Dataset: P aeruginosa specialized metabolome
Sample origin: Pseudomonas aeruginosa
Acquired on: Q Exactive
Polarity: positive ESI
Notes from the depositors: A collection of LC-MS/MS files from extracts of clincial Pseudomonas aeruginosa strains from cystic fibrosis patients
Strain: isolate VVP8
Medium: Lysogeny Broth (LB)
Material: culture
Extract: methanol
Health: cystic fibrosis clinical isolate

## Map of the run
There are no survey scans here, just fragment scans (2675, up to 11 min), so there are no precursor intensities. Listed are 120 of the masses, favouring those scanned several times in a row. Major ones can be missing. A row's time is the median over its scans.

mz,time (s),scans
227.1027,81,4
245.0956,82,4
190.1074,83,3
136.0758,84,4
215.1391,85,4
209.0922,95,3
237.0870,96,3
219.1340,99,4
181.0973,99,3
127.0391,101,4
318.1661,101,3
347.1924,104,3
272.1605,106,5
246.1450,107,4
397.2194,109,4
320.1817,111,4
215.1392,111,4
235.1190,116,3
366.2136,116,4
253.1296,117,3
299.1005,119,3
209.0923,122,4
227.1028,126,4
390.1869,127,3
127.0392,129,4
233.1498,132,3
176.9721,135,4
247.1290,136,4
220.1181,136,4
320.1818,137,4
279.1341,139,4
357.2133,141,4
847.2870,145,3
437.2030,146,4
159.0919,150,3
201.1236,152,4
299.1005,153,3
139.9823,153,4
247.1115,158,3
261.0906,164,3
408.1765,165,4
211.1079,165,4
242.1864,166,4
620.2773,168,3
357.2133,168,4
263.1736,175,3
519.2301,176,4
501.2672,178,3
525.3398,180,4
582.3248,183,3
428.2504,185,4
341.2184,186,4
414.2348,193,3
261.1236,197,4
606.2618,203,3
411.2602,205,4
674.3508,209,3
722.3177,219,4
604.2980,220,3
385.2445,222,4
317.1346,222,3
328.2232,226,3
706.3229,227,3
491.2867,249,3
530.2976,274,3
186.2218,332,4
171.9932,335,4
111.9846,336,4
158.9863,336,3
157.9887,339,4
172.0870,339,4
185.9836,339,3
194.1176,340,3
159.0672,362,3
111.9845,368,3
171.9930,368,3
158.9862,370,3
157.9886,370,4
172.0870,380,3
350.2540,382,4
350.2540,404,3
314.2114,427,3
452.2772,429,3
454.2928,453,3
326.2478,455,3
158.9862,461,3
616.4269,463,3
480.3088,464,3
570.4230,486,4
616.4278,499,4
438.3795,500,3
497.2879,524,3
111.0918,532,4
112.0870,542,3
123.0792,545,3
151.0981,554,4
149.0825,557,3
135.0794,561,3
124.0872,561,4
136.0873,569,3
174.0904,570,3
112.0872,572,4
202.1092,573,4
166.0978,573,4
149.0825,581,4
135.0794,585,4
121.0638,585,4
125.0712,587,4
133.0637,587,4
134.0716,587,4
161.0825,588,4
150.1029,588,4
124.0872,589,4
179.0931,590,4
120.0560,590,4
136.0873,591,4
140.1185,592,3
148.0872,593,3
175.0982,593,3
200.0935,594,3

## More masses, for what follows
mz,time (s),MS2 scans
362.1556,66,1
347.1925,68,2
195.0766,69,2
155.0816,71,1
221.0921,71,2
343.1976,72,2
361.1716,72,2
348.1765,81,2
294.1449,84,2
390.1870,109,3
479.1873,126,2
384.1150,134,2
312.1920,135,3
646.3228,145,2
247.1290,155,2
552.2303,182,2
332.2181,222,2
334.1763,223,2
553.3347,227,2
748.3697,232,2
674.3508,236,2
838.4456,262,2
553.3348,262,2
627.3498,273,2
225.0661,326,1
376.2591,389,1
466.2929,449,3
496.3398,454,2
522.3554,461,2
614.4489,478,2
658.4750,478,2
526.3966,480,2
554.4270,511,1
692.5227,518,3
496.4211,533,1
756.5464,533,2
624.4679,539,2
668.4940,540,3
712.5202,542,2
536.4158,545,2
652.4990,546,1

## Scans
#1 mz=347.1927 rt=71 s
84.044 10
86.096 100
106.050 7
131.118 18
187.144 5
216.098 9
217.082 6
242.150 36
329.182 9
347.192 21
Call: [M+H]+ of C14H26N4O6; a weak lead is Ile-Gln-Ser, CCC(C)C(N)C(=O)NC(CCC(N)=O)C(=O)NC(CO)C(=O)O or something close to it. Likely class: Polypeptides.
Assigned peaks:
  84.044: C4H6NO+
  86.096: C5H12N+
  106.050: C3H8NO3+
  131.118: C6H15N2O+
  187.144: C9H19N2O2+ (loss of C5H8N2O4)
  216.098: C8H14N3O4+ (loss of C6H13NO2)
  217.082: C8H13N2O5+ (loss of C6H14N2O)
  242.150: C11H20N3O3+ (loss of C3H7NO3)
  329.182: C14H25N4O5+ (loss of H2O)
  347.192: precursor
Ranked candidates for C14H26N4O6 [M+H]+:
  Ile-Gln-Ser, CCC(C)C(N)C(=O)NC(CCC(N)=O)C(=O)NC(CO)C(=O)O (0.20)
  Leu-Gln-Ser, CC(C)CC(N)C(=O)NC(CCC(N)=O)C(=O)NC(CO)C(=O)O (0.12)
  none of these (0.68)

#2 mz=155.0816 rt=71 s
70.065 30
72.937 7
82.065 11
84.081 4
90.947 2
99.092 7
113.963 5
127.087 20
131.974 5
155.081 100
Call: Likely Cyclo-prolylglycine, O=C1NCC(=O)N2CCCC12 or a close isomer (C7H10N2O2, [M+H]+). Likely class: Carboxylic acids and derivatives.
Assigned peaks:
  70.065: C4H8N+ (loss of C3H3NO2)
  82.065: C5H8N+ (loss of C2H3NO2)
  84.081: C5H10N+ (loss of C2HNO2)
  99.092: C5H11N2+ (loss of C2O2)
  127.087: C6H11N2O+ (loss of CO)
  155.081: precursor

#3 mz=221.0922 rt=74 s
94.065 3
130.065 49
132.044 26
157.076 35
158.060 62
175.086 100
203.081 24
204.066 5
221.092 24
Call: [M+H]+ of C11H12N2O3; best candidate, uncertain: Oxindolylalanine, NC(CC1C(=O)Nc2ccccc21)C(=O)O. Likely class: Indoles and derivatives.
Assigned peaks:
  130.065: C9H8N+ (loss of C2H5NO3)
  132.044: C8H6NO+ (loss of C3H7NO2)
  157.076: C10H9N2+ (loss of CH2O2 + H2O)
  158.060: C10H8NO+ (loss of CH5NO2)
  175.086: C10H11N2O+ (loss of CH2O2)
  203.081: C11H11N2O2+ (loss of H2O)
  204.066: C11H10NO3+ (loss of NH3)
  221.092: precursor
Ranked candidates for C11H12N2O3 [M+H]+:
  Oxindolylalanine, NC(CC1C(=O)Nc2ccccc21)C(=O)O (0.64)
  O=C(O)C1CC2c3ccccc3NOC2N1 (0.04)
  2-(3-amino-2-oxo-3,4-dihydro-1H-quinolin-4-yl)acetic acid, NC1C(=O)Nc2ccccc2C1CC(=O)O (0.04)
  O=C(O)C1CC2(O)c3ccccc3NC2N1 (0.03)
  none of these (0.25)

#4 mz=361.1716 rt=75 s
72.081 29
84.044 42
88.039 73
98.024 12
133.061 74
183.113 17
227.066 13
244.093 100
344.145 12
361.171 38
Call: Likely Asp-Gln-Val, CC(C)C(NC(=O)C(CCC(N)=O)NC(=O)C(N)CC(=O)O)C(=O)O or a close isomer (C14H24N4O7, [M+H]+).
Assigned peaks:
  72.081: C4H10N+
  84.044: C4H6NO+
  88.039: C3H6NO2+
  98.024: C4H4NO2+
  133.061: C4H9N2O3+
  183.113: C9H15N2O2+ (loss of C5H10N2O5)
  227.066: C9H11N2O5+ (loss of C5H14N2O2)
  244.093: C9H14N3O5+ (loss of C5H11NO2)
  344.145: C14H22N3O7+ (loss of NH3)
  361.171: precursor

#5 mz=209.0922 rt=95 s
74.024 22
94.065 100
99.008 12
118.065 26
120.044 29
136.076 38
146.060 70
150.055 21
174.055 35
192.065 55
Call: Putatively Kynurenine (C10H12N2O3, [M+H]+): Nc1ccccc1C(=O)CC(N)C(=O)O No standard was run, so an isomer is possible.
Assigned peaks:
  74.024: C2H4NO2+ (loss of C8H9NO)
  94.065: C6H8N+ (piece *c1ccccc1N)
  99.008: C4H3O3+ (loss of C6H10N2)
  118.065: C8H8N+ (loss of C2H5NO3)
  120.044: C7H6NO+ (piece *C(=O)c1ccccc1N)
  136.076: C8H10NO+ (piece *CC(=O)c1ccccc1N)
  146.060: C9H8NO+ (loss of CH5NO2)
  150.055: C8H8NO2+ (loss of C2H5NO)
  174.055: C10H8NO2+ (loss of H2O + NH3)
  192.065: C10H10NO3+ (loss of NH3)

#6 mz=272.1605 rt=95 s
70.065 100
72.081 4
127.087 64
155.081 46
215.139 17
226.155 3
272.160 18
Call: [M+H]+ of C12H21N3O4; a weak lead is Gly-Pro-Val, CC(C)C(NC(=O)C1CCCN1C(=O)CN)C(=O)O or something close to it. Likely class: Polypeptides.
Assigned peaks:
  70.065: C4H8N+
  127.087: C6H11N2O+ (loss of C6H11NO3)
  155.081: C7H11N2O2+ (loss of C5H11NO2)
  215.139: C10H19N2O3+ (loss of C2H3NO)
  272.160: precursor

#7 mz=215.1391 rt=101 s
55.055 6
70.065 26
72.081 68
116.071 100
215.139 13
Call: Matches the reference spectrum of Valylproline. Formula C10H18N2O3, ion [M+H]+, structure CC(C)C(N)C(=O)N1CCCC1C(=O)O. (Carboxylic acids and derivatives).
Assigned peaks:
  55.055: C4H7+ (loss of C6H12N2O3)
  70.065: C4H8N+ pyrrolinium (proline/pyrrolidine immonium)
  72.081: C4H10N+ valine immonium
  116.071: C5H10NO2+ (piece *N1CCCC1C(=O)O)
  215.139: precursor

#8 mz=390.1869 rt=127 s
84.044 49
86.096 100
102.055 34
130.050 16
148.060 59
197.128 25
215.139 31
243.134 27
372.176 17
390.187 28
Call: [M+H]+ of C16H27N3O8; a weak lead is Glu-Leu-Glu, CC(C)CC(NC(=O)C(N)CCC(=O)O)C(=O)NC(CCC(=O)O)C(=O)O or something close to it. Likely class: Polypeptides.
Assigned peaks:
  84.044: C4H6NO+
  86.096: C5H12N+
  102.055: C4H8NO2+
  130.050: C5H8NO3+
  148.060: C5H10NO4+
  197.128: C10H17N2O2+ (loss of C6H11NO6)
  215.139: C10H19N2O3+ (loss of C6H9NO5)
  243.134: C11H19N2O4+ (loss of C5H9NO4)
  372.176: C16H26N3O7+ (loss of H2O)
  390.187: precursor

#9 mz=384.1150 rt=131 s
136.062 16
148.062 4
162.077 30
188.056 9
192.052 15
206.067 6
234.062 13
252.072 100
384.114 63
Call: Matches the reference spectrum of S-N6-succinyladenosine. Formula C14H17N5O8, ion [M+H]+, structure O=C(O)CC(Nc1ncnc2c1ncn2C1OC(CO)C(O)C1O)C(=O)O.
Assigned peaks:
  136.062: C5H6N5+ protonated adenine
  148.062: C6H6N5+
  162.077: C7H8N5+
  192.052: C7H6N5O2+ (loss of C7H12O6)
  206.067: C8H8N5O2+ (loss of C6H10O6)
  234.062: C9H8N5O3+ (loss of C5H10O5)
  252.072: C9H10N5O4+ (piece *n1cnc2c(NC(CC(=O)O)C(=O)O)ncnc21)
  384.114: precursor

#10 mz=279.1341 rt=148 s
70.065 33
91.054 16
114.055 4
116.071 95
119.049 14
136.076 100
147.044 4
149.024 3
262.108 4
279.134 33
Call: [M+H]+ of tyrosyl-proline (C14H18N2O4); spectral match. C1CCC(C(=O)O)N1C(=O)C(N)Cc1ccc(O)cc1. Compound class: Organic acids and derivatives > Carboxylic acids and derivatives.
Assigned peaks:
  70.065: C4H8N+ pyrrolinium (proline/pyrrolidine immonium)
  91.054: C7H7+ benzyl/tropylium
  114.055: C5H8NO2+ (piece *N1CCCC1C(=O)O)
  116.071: C5H10NO2+ (piece *N1CCCC1C(=O)O)
  119.049: C8H7O+ (loss of C6H12N2O3)
  136.076: C8H10NO+ tyrosine immonium
  147.044: C9H7O2+ (loss of C5H12N2O2)
  262.108: C14H16NO4+ (loss of NH3)
  279.134: precursor

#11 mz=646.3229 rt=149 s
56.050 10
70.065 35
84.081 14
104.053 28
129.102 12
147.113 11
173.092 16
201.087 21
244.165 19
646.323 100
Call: Likely CSCCC(NC(=O)C(C)NC(=O)C(N)CCC(=O)O)C(=O)NC(C)C(=O)N1CCCC1C(=O)NC(CCCCN)C(=O)O or a close isomer (C27H47N7O9S, [M+H]+). Likely class: Polypeptides.
Assigned peaks:
  56.050: C3H6N+
  70.065: C4H8N+
  84.081: C5H10N+
  104.053: C4H10NS+
  129.102: C6H13N2O+
  147.113: C6H15N2O2+
  173.092: C7H13N2O3+
  201.087: C8H13N2O4+
  244.165: C11H22N3O3+
  646.323: precursor

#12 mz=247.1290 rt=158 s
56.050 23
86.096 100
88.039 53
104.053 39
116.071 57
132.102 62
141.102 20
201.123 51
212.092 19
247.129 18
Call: [M+H]+ of C10H18N2O5; a weak lead is Asp-Ile, CCC(C)C(NC(=O)C(N)CC(=O)O)C(=O)O or something close to it. Likely class: Carboxylic acids and derivatives.
Assigned peaks:
  56.050: C3H6N+ (loss of C7H13NO5)
  86.096: C5H12N+ (loss of C5H7NO5)
  88.039: C3H6NO2+ (loss of C7H13NO3)
  116.071: C5H10NO2+ (loss of C5H9NO3)
  132.102: C6H14NO2+ (loss of C4H5NO3)
  141.102: C7H13N2O+ (loss of C3H6O4)
  201.123: C9H17N2O3+ (loss of CH2O2)
  212.092: C10H14NO4+ (loss of H2O + NH3)
  247.129: precursor

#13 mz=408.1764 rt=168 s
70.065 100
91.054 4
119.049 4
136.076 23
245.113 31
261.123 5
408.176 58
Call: Likely Tyr-Pro-Glu, NC(Cc1ccc(O)cc1)C(=O)N1CCCC1C(=O)NC(CCC(=O)O)C(=O)O or a close isomer (C19H25N3O7, [M+H]+). Likely class: Polypeptides.
Assigned peaks:
  70.065: C4H8N+
  91.054: C7H7+
  136.076: C8H10NO+
  245.113: C10H17N2O5+ (loss of C9H9NO2)
  261.123: C14H17N2O3+ (loss of C5H9NO4)
  408.176: precursor

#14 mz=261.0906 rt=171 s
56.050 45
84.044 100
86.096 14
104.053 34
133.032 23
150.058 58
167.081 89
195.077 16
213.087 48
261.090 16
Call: Putatively PyroGlu-Met (C10H16N2O4S, [M+H]+): CSCCC(NC(=O)C1CCC(=O)N1)C(=O)O.
Assigned peaks:
  84.044: C4H6NO+ (piece *C1CCC(=O)N1)
  86.096: C5H12N+ (loss of C5H5NO4S)
  104.053: C4H10NS+ (loss of C6H7NO4)
  133.032: C5H9O2S+ (piece *C(CCSC)C(=O)O)
  150.058: C5H12NO2S+ (piece *NC(CCSC)C(=O)O)
  167.081: C8H11N2O2+ (loss of C2H6O2S)
  195.077: C9H11N2O3+
  213.087: C9H13N2O4+ (loss of CH4S)
  261.090: precursor

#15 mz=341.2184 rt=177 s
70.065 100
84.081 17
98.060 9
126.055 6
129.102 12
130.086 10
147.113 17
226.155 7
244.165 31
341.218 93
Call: Putatively prolylprolyllysine (C16H28N4O4, [M+H]+): NCCCCC(NC(=O)C1CCCN1C(=O)C1CCCN1)C(=O)O Regioisomers cannot be ruled out by MS2. Belongs to Polypeptides.
Assigned peaks:
  70.065: C4H8N+ pyrrolinium (proline/pyrrolidine immonium)
  84.081: C5H10N+
  98.060: C5H8NO+ (piece *C(=O)C1CCCN1)
  126.055: C6H8NO2+
  129.102: C6H13N2O+
  130.086: C6H12NO2+ (piece *C(CCCCN)C(=O)O)
  147.113: C6H15N2O2+ (piece *NC(CCCCN)C(=O)O)
  226.155: C11H20N3O2+ (loss of C5H9NO2)
  244.165: C11H22N3O3+ (piece *N1CCCC1C(=O)NC(CCCCN)C(=O)O)
  341.218: precursor

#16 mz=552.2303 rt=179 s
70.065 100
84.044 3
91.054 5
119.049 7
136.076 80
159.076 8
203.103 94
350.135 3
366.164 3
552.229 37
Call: [M+H]+ of C24H33N5O10; a weak lead is CC(NC(=O)C(N)CC(=O)O)C(=O)NC(Cc1ccc(O)cc1)C(=O)N1CCCC1C(=O)NC(CO)C(=O)O or something close to it.
Assigned peaks:
  70.065: C4H8N+
  91.054: C7H7+
  119.049: C8H7O+
  136.076: C8H10NO+
  159.076: C6H11N2O3+
  203.103: C8H15N2O4+
  552.229: precursor
Ranked candidates for C24H33N5O10 [M+H]+:
  CC(NC(=O)C(N)CC(=O)O)C(=O)NC(Cc1ccc(O)cc1)C(=O)N1CCCC1C(=O)NC(CO)C(=O)O (0.24)
  NCC(=O)NC(CCC(=O)O)C(=O)NC(Cc1ccc(O)cc1)C(=O)N1CCCC1C(=O)NC(CO)C(=O)O (in silico) (0.03)
  none of these (0.73)

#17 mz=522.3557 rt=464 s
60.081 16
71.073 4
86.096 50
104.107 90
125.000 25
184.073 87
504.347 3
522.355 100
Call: LPC 18:1, C26H52NO7P, [M+H]+; lysophosphatidylcholine by its class-specific fragments. The chain is known only by its carbons and double bonds.
Assigned peaks:
  60.081: C3H10N+
  86.096: C5H12N+
  104.107: C5H14NO+
  125.000: C2H6O4P+
  184.073: C5H15NO4P+
  522.355: precursor

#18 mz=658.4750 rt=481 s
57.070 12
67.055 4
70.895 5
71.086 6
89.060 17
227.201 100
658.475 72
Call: Likely CCCCCCCCCCCC(=O)OCCOCCOCCOCCOCCOCCOCCOCCOCCOCCO or a close isomer (C32H64O12, [M+NH4]+). Likely class: Fatty Acyls.
Assigned peaks:
  57.070: C4H9+
  67.055: C5H7+
  71.086: C5H11+
  89.060: C4H9O2+
  227.201: C14H27O2+
  658.475: precursor

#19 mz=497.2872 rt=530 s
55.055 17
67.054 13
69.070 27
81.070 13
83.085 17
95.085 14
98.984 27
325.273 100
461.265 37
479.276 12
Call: A weak lead: LPG 17:1, C23H45O9P, [M+H]+.
Assigned peaks:
  55.055: C4H7+
  67.054: C5H7+
  69.070: C5H9+
  81.070: C6H9+
  83.085: C6H11+
  95.085: C7H11+
  98.984: H4O4P+
  325.273: C20H37O3+ (loss of C3H9O6P)
  461.265: C23H42O7P+ (loss of 2 H2O)
  479.276: C23H44O8P+ (loss of H2O)

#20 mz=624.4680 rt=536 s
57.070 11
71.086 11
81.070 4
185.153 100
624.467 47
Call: [M+NH4]+ of C32H62O10; best candidate, uncertain: CCCCCCCCC(=O)OCCOCCOCCOCCOCCOCCOCCOC(=O)CCCCCCCC. Likely class: Fatty Acyls.
Assigned peaks:
  57.070: C4H9+
  71.086: C5H11+
  81.070: C6H9+
  185.153: C11H21O2+
  624.467: precursor
Ranked candidates for C32H62O10 [M+NH4]+:
  CCCCCCCCC(=O)OCCOCCOCCOCCOCCOCCOCCOC(=O)CCCCCCCC (0.51)
  none of these (0.49)

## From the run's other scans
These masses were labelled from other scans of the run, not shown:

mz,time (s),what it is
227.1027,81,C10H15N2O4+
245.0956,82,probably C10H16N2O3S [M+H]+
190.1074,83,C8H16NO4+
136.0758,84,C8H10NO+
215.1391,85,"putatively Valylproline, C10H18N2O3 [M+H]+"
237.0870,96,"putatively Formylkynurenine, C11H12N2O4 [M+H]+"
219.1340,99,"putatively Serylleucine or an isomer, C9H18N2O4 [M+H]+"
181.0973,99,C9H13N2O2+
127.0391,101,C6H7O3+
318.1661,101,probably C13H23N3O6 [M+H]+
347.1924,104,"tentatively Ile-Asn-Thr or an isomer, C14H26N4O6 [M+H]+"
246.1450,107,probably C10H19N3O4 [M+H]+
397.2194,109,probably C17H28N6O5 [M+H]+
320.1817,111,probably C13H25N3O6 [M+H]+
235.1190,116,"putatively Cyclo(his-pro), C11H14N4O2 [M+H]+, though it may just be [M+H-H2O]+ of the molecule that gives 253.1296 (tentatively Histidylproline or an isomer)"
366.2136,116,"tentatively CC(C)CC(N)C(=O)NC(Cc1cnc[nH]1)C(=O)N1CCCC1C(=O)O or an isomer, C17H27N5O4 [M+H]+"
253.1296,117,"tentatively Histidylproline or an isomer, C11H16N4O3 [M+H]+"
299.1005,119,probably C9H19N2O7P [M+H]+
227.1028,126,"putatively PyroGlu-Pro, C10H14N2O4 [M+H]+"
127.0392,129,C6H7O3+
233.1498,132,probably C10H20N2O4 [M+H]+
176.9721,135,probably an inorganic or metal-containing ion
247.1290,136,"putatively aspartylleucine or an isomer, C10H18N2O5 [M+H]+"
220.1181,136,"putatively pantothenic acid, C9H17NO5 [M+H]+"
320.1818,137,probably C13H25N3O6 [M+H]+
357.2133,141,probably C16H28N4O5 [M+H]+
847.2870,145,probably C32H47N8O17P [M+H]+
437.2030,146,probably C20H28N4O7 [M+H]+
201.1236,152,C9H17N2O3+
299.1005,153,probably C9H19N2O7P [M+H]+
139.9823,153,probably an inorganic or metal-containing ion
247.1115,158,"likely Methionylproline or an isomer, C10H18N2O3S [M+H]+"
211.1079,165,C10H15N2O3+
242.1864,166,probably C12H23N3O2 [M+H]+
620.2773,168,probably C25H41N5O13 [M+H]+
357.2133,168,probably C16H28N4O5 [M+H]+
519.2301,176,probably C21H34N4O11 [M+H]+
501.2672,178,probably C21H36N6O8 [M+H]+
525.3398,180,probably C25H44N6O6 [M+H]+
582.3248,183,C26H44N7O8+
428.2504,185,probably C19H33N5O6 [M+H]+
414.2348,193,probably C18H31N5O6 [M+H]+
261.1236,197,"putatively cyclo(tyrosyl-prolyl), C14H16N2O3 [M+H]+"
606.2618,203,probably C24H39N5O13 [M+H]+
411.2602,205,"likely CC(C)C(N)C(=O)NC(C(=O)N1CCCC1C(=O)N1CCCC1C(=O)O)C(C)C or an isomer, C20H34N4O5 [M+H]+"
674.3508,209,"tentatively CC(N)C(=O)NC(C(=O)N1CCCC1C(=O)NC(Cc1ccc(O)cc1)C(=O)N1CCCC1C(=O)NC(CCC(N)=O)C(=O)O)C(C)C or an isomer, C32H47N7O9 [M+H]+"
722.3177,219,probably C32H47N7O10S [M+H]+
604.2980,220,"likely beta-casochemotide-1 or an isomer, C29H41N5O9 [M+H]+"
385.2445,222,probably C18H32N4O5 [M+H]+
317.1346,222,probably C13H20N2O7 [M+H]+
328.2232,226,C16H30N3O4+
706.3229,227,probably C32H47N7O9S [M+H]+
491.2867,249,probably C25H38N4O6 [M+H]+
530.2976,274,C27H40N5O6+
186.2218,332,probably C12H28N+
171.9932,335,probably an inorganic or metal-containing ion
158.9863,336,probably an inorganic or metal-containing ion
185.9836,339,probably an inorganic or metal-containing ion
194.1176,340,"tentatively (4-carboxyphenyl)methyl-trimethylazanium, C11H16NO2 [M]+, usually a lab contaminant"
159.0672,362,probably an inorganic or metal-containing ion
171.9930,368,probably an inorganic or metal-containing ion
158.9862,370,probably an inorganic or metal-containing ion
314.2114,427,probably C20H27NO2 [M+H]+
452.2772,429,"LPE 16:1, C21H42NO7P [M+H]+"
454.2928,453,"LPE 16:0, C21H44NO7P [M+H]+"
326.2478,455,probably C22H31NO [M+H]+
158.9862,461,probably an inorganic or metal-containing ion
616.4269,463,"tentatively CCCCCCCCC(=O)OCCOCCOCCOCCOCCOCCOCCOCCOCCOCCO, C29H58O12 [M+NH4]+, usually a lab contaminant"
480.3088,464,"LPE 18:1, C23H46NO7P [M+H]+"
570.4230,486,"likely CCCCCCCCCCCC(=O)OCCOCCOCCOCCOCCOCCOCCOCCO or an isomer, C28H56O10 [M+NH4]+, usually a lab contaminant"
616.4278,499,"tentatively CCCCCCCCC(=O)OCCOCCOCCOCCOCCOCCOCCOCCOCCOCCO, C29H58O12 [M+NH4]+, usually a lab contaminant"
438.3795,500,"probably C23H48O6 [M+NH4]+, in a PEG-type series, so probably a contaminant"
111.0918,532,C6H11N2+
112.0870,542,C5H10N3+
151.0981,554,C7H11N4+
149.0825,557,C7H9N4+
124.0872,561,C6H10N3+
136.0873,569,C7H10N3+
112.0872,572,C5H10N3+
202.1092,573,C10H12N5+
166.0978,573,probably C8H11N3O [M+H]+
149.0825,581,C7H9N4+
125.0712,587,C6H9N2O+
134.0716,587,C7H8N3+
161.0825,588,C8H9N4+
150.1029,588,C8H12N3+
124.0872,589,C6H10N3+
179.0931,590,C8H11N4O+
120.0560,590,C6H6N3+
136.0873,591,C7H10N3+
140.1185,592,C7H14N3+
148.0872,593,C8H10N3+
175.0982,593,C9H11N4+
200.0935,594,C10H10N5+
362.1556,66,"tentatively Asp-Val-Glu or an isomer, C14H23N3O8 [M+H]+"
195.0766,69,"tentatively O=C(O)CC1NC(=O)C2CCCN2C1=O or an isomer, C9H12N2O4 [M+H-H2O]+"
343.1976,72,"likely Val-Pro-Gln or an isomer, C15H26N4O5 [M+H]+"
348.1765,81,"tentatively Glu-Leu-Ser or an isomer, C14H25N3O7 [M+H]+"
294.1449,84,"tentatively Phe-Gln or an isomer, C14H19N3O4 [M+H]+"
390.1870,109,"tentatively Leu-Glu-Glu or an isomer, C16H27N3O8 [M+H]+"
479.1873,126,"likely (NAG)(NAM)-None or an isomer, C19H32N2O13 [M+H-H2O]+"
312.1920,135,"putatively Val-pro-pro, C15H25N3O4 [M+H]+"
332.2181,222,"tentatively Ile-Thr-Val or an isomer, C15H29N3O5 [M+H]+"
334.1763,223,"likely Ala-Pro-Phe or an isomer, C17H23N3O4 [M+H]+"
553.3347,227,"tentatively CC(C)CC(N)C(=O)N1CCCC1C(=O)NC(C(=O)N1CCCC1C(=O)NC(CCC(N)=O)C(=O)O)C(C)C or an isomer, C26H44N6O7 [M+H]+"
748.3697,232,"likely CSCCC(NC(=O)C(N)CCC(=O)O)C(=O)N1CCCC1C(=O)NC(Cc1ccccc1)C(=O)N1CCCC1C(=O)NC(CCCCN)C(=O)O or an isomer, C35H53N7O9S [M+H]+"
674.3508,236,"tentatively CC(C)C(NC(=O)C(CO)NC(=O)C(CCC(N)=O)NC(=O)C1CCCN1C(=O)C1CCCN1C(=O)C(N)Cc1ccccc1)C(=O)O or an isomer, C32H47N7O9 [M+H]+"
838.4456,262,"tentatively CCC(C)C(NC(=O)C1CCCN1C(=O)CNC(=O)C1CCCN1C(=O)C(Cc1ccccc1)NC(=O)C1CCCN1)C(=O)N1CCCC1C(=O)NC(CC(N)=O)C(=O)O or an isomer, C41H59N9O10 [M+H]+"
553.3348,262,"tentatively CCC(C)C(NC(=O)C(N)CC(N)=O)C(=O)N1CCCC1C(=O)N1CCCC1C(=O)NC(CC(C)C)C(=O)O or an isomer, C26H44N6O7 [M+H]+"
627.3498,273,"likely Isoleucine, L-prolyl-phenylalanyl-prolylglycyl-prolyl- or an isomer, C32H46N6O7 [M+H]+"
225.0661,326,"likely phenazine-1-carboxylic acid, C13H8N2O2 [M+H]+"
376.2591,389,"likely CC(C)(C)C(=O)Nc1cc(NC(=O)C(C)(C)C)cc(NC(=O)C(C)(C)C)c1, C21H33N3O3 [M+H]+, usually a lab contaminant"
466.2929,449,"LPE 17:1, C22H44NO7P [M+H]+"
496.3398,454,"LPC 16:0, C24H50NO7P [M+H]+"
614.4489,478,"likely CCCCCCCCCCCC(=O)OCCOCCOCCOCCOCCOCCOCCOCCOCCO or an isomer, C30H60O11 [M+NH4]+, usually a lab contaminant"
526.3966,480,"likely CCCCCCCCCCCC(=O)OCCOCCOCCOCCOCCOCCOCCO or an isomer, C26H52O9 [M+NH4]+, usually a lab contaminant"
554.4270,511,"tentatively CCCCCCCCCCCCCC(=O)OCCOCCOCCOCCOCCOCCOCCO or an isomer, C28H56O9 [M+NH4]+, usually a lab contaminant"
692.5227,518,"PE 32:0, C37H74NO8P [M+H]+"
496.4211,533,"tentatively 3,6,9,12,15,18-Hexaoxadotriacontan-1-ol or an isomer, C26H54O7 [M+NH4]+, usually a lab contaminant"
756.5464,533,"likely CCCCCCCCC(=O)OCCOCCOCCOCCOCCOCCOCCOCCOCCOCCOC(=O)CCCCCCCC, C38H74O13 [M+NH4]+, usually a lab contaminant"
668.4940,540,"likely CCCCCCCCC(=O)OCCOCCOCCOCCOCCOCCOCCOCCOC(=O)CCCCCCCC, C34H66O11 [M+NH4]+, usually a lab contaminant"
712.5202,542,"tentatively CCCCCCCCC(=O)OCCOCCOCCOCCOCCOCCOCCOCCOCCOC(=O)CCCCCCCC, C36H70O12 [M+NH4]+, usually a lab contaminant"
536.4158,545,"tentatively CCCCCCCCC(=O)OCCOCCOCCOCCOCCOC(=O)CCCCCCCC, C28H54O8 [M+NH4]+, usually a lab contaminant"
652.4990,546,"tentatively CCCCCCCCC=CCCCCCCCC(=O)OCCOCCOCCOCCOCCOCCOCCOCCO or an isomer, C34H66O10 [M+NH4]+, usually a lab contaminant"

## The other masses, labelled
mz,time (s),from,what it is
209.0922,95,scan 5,"putatively Kynurenine, C10H12N2O3 [M+H]+"
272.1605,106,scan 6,"tentatively Gly-Pro-Val or an isomer, C12H21N3O4 [M+H]+"
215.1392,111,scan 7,"putatively Valylproline, C10H18N2O3 [M+H]+"
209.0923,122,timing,probably [M+H-H2O]+ of the molecule that gives 227.1028 (putatively PyroGlu-Pro)
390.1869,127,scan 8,"tentatively Glu-Leu-Glu or an isomer, C16H27N3O8 [M+H]+"
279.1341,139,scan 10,"putatively tyrosyl-proline, C14H18N2O4 [M+H]+"
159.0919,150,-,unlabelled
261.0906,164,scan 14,"putatively PyroGlu-Met, C10H16N2O4S [M+H]+"
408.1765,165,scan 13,"likely Tyr-Pro-Glu or an isomer, C19H25N3O7 [M+H]+"
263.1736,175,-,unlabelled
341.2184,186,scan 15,"putatively prolylprolyllysine, C16H28N4O4 [M+H]+"
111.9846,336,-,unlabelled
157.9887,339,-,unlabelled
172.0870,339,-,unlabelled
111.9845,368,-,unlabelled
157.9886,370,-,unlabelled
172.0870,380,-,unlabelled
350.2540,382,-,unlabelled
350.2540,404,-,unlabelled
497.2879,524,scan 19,"tentatively LPG 17:1, C23H45O9P [M+H]+"
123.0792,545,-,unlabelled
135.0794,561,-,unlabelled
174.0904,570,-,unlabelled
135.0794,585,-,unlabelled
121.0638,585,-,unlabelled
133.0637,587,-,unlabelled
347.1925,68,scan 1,"tentatively Ile-Gln-Ser or an isomer, C14H26N4O6 [M+H]+"
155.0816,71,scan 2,"likely Cyclo-prolylglycine or an isomer, C7H10N2O2 [M+H]+"
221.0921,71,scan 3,"tentatively Oxindolylalanine, C11H12N2O3 [M+H]+"
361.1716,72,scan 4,"likely Asp-Gln-Val or an isomer, C14H24N4O7 [M+H]+"
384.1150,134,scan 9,"putatively S-N6-succinyladenosine, C14H17N5O8 [M+H]+"
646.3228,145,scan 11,"likely CSCCC(NC(=O)C(C)NC(=O)C(N)CCC(=O)O)C(=O)NC(C)C(=O)N1CCCC1C(=O)NC(CCCCN)C(=O)O or an isomer, C27H47N7O9S [M+H]+"
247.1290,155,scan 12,"tentatively Asp-Ile or an isomer, C10H18N2O5 [M+H]+"
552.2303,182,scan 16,"tentatively CC(NC(=O)C(N)CC(=O)O)C(=O)NC(Cc1ccc(O)cc1)C(=O)N1CCCC1C(=O)NC(CO)C(=O)O or an isomer, C24H33N5O10 [M+H]+"
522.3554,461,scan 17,"LPC 18:1, C26H52NO7P [M+H]+"
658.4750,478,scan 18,"likely CCCCCCCCCCCC(=O)OCCOCCOCCOCCOCCOCCOCCOCCOCCOCCO or an isomer, C32H64O12 [M+NH4]+, usually a lab contaminant"
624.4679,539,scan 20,"tentatively CCCCCCCCC(=O)OCCOCCOCCOCCOCCOCCOCCOC(=O)CCCCCCCC, C32H62O10 [M+NH4]+, usually a lab contaminant"

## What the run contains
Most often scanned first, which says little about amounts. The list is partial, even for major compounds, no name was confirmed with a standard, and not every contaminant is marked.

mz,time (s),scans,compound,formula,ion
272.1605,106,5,tentatively Gly-Pro-Val or an isomer,C12H21N3O4,[M+H]+
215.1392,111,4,putatively Valylproline,C10H18N2O3,[M+H]+
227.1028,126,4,putatively PyroGlu-Pro,C10H14N2O4,[M+H]+
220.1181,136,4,putatively pantothenic acid,C9H17NO5,[M+H]+
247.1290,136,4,putatively aspartylleucine or an isomer,C10H18N2O5,[M+H]+
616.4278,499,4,"tentatively CCCCCCCCC(=O)OCCOCCOCCOCCOCCOCCOCCOCCOCCOCCO, usually a lab contaminant",C29H58O12,[M+NH4]+
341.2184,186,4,putatively prolylprolyllysine,C16H28N4O4,[M+H]+
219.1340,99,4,putatively Serylleucine or an isomer,C9H18N2O4,[M+H]+
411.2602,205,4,likely CC(C)C(N)C(=O)NC(C(=O)N1CCCC1C(=O)N1CCCC1C(=O)O)C(C)C or an isomer,C20H34N4O5,[M+H]+
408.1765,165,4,likely Tyr-Pro-Glu or an isomer,C19H25N3O7,[M+H]+
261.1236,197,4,putatively cyclo(tyrosyl-prolyl),C14H16N2O3,[M+H]+
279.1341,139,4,putatively tyrosyl-proline,C14H18N2O4,[M+H]+
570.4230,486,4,"likely CCCCCCCCCCCC(=O)OCCOCCOCCOCCOCCOCCOCCOCCO or an isomer, usually a lab contaminant",C28H56O10,[M+NH4]+
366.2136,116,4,tentatively CC(C)CC(N)C(=O)NC(Cc1cnc[nH]1)C(=O)N1CCCC1C(=O)O or an isomer,C17H27N5O4,[M+H]+
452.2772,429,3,LPE 16:1,C21H42NO7P,[M+H]+
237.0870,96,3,putatively Formylkynurenine,C11H12N2O4,[M+H]+
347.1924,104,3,tentatively Ile-Asn-Thr or an isomer,C14H26N4O6,[M+H]+
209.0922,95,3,putatively Kynurenine,C10H12N2O3,[M+H]+
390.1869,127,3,tentatively Glu-Leu-Glu or an isomer,C16H27N3O8,[M+H]+
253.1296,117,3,tentatively Histidylproline or an isomer,C11H16N4O3,[M+H]+
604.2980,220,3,likely beta-casochemotide-1 or an isomer,C29H41N5O9,[M+H]+
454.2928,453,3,LPE 16:0,C21H44NO7P,[M+H]+
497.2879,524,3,tentatively LPG 17:1,C23H45O9P,[M+H]+
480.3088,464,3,LPE 18:1,C23H46NO7P,[M+H]+
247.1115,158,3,likely Methionylproline or an isomer,C10H18N2O3S,[M+H]+
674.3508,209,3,tentatively CC(N)C(=O)NC(C(=O)N1CCCC1C(=O)NC(Cc1ccc(O)cc1)C(=O)N1CCCC1C(=O)NC(CCC(N)=O)C(=O)O)C(C)C or an isomer,C32H47N7O9,[M+H]+
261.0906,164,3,putatively PyroGlu-Met,C10H16N2O4S,[M+H]+
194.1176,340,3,"tentatively (4-carboxyphenyl)methyl-trimethylazanium, usually a lab contaminant",C11H16NO2,[M]+
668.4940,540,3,"likely CCCCCCCCC(=O)OCCOCCOCCOCCOCCOCCOCCOCCOC(=O)CCCCCCCC, usually a lab contaminant",C34H66O11,[M+NH4]+
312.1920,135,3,putatively Val-pro-pro,C15H25N3O4,[M+H]+
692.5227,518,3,PE 32:0,C37H74NO8P,[M+H]+
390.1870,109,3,tentatively Leu-Glu-Glu or an isomer,C16H27N3O8,[M+H]+
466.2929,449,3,LPE 17:1,C22H44NO7P,[M+H]+
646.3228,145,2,likely CSCCC(NC(=O)C(C)NC(=O)C(N)CCC(=O)O)C(=O)NC(C)C(=O)N1CCCC1C(=O)NC(CCCCN)C(=O)O or an isomer,C27H47N7O9S,[M+H]+
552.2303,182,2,tentatively CC(NC(=O)C(N)CC(=O)O)C(=O)NC(Cc1ccc(O)cc1)C(=O)N1CCCC1C(=O)NC(CO)C(=O)O or an isomer,C24H33N5O10,[M+H]+
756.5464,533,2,"likely CCCCCCCCC(=O)OCCOCCOCCOCCOCCOCCOCCOCCOCCOCCOC(=O)CCCCCCCC, usually a lab contaminant",C38H74O13,[M+NH4]+
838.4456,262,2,tentatively CCC(C)C(NC(=O)C1CCCN1C(=O)CNC(=O)C1CCCN1C(=O)C(Cc1ccccc1)NC(=O)C1CCCN1)C(=O)N1CCCC1C(=O)NC(CC(N)=O)C(=O)O or an isomer,C41H59N9O10,[M+H]+
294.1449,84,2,tentatively Phe-Gln or an isomer,C14H19N3O4,[M+H]+
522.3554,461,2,LPC 18:1,C26H52NO7P,[M+H]+
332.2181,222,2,tentatively Ile-Thr-Val or an isomer,C15H29N3O5,[M+H]+
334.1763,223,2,likely Ala-Pro-Phe or an isomer,C17H23N3O4,[M+H]+
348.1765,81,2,tentatively Glu-Leu-Ser or an isomer,C14H25N3O7,[M+H]+
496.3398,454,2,LPC 16:0,C24H50NO7P,[M+H]+
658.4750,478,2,"likely CCCCCCCCCCCC(=O)OCCOCCOCCOCCOCCOCCOCCOCCOCCOCCO or an isomer, usually a lab contaminant",C32H64O12,[M+NH4]+
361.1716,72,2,likely Asp-Gln-Val or an isomer,C14H24N4O7,[M+H]+
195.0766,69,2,tentatively O=C(O)CC1NC(=O)C2CCCN2C1=O or an isomer,C9H12N2O4,[M+H-H2O]+
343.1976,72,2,likely Val-Pro-Gln or an isomer,C15H26N4O5,[M+H]+
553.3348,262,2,tentatively CCC(C)C(NC(=O)C(N)CC(N)=O)C(=O)N1CCCC1C(=O)N1CCCC1C(=O)NC(CC(C)C)C(=O)O or an isomer,C26H44N6O7,[M+H]+
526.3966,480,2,"likely CCCCCCCCCCCC(=O)OCCOCCOCCOCCOCCOCCOCCO or an isomer, usually a lab contaminant",C26H52O9,[M+NH4]+
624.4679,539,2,"tentatively CCCCCCCCC(=O)OCCOCCOCCOCCOCCOCCOCCOC(=O)CCCCCCCC, usually a lab contaminant",C32H62O10,[M+NH4]+
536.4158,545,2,"tentatively CCCCCCCCC(=O)OCCOCCOCCOCCOCCOC(=O)CCCCCCCC, usually a lab contaminant",C28H54O8,[M+NH4]+
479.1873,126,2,likely (NAG)(NAM)-None or an isomer,C19H32N2O13,[M+H-H2O]+
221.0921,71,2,tentatively Oxindolylalanine,C11H12N2O3,[M+H]+
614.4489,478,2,"likely CCCCCCCCCCCC(=O)OCCOCCOCCOCCOCCOCCOCCOCCOCCO or an isomer, usually a lab contaminant",C30H60O11,[M+NH4]+
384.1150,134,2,putatively S-N6-succinyladenosine,C14H17N5O8,[M+H]+
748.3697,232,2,likely CSCCC(NC(=O)C(N)CCC(=O)O)C(=O)N1CCCC1C(=O)NC(Cc1ccccc1)C(=O)N1CCCC1C(=O)NC(CCCCN)C(=O)O or an isomer,C35H53N7O9S,[M+H]+
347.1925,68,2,tentatively Ile-Gln-Ser or an isomer,C14H26N4O6,[M+H]+
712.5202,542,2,"tentatively CCCCCCCCC(=O)OCCOCCOCCOCCOCCOCCOCCOCCOCCOC(=O)CCCCCCCC, usually a lab contaminant",C36H70O12,[M+NH4]+
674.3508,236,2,tentatively CC(C)C(NC(=O)C(CO)NC(=O)C(CCC(N)=O)NC(=O)C1CCCN1C(=O)C1CCCN1C(=O)C(N)Cc1ccccc1)C(=O)O or an isomer,C32H47N7O9,[M+H]+
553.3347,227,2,tentatively CC(C)CC(N)C(=O)N1CCCC1C(=O)NC(C(=O)N1CCCC1C(=O)NC(CCC(N)=O)C(=O)O)C(C)C or an isomer,C26H44N6O7,[M+H]+
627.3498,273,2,"likely Isoleucine, L-prolyl-phenylalanyl-prolylglycyl-prolyl- or an isomer",C32H46N6O7,[M+H]+
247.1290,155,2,tentatively Asp-Ile or an isomer,C10H18N2O5,[M+H]+
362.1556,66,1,tentatively Asp-Val-Glu or an isomer,C14H23N3O8,[M+H]+
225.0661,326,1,likely phenazine-1-carboxylic acid,C13H8N2O2,[M+H]+
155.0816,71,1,likely Cyclo-prolylglycine or an isomer,C7H10N2O2,[M+H]+
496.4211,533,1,"tentatively 3,6,9,12,15,18-Hexaoxadotriacontan-1-ol or an isomer, usually a lab contaminant",C26H54O7,[M+NH4]+
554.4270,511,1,"tentatively CCCCCCCCCCCCCC(=O)OCCOCCOCCOCCOCCOCCOCCO or an isomer, usually a lab contaminant",C28H56O9,[M+NH4]+
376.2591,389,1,"likely CC(C)(C)C(=O)Nc1cc(NC(=O)C(C)(C)C)cc(NC(=O)C(C)(C)C)c1, usually a lab contaminant",C21H33N3O3,[M+H]+
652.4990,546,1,"tentatively CCCCCCCCC=CCCCCCCCC(=O)OCCOCCOCCOCCOCCOCCOCCOCCO or an isomer, usually a lab contaminant",C34H66O10,[M+NH4]+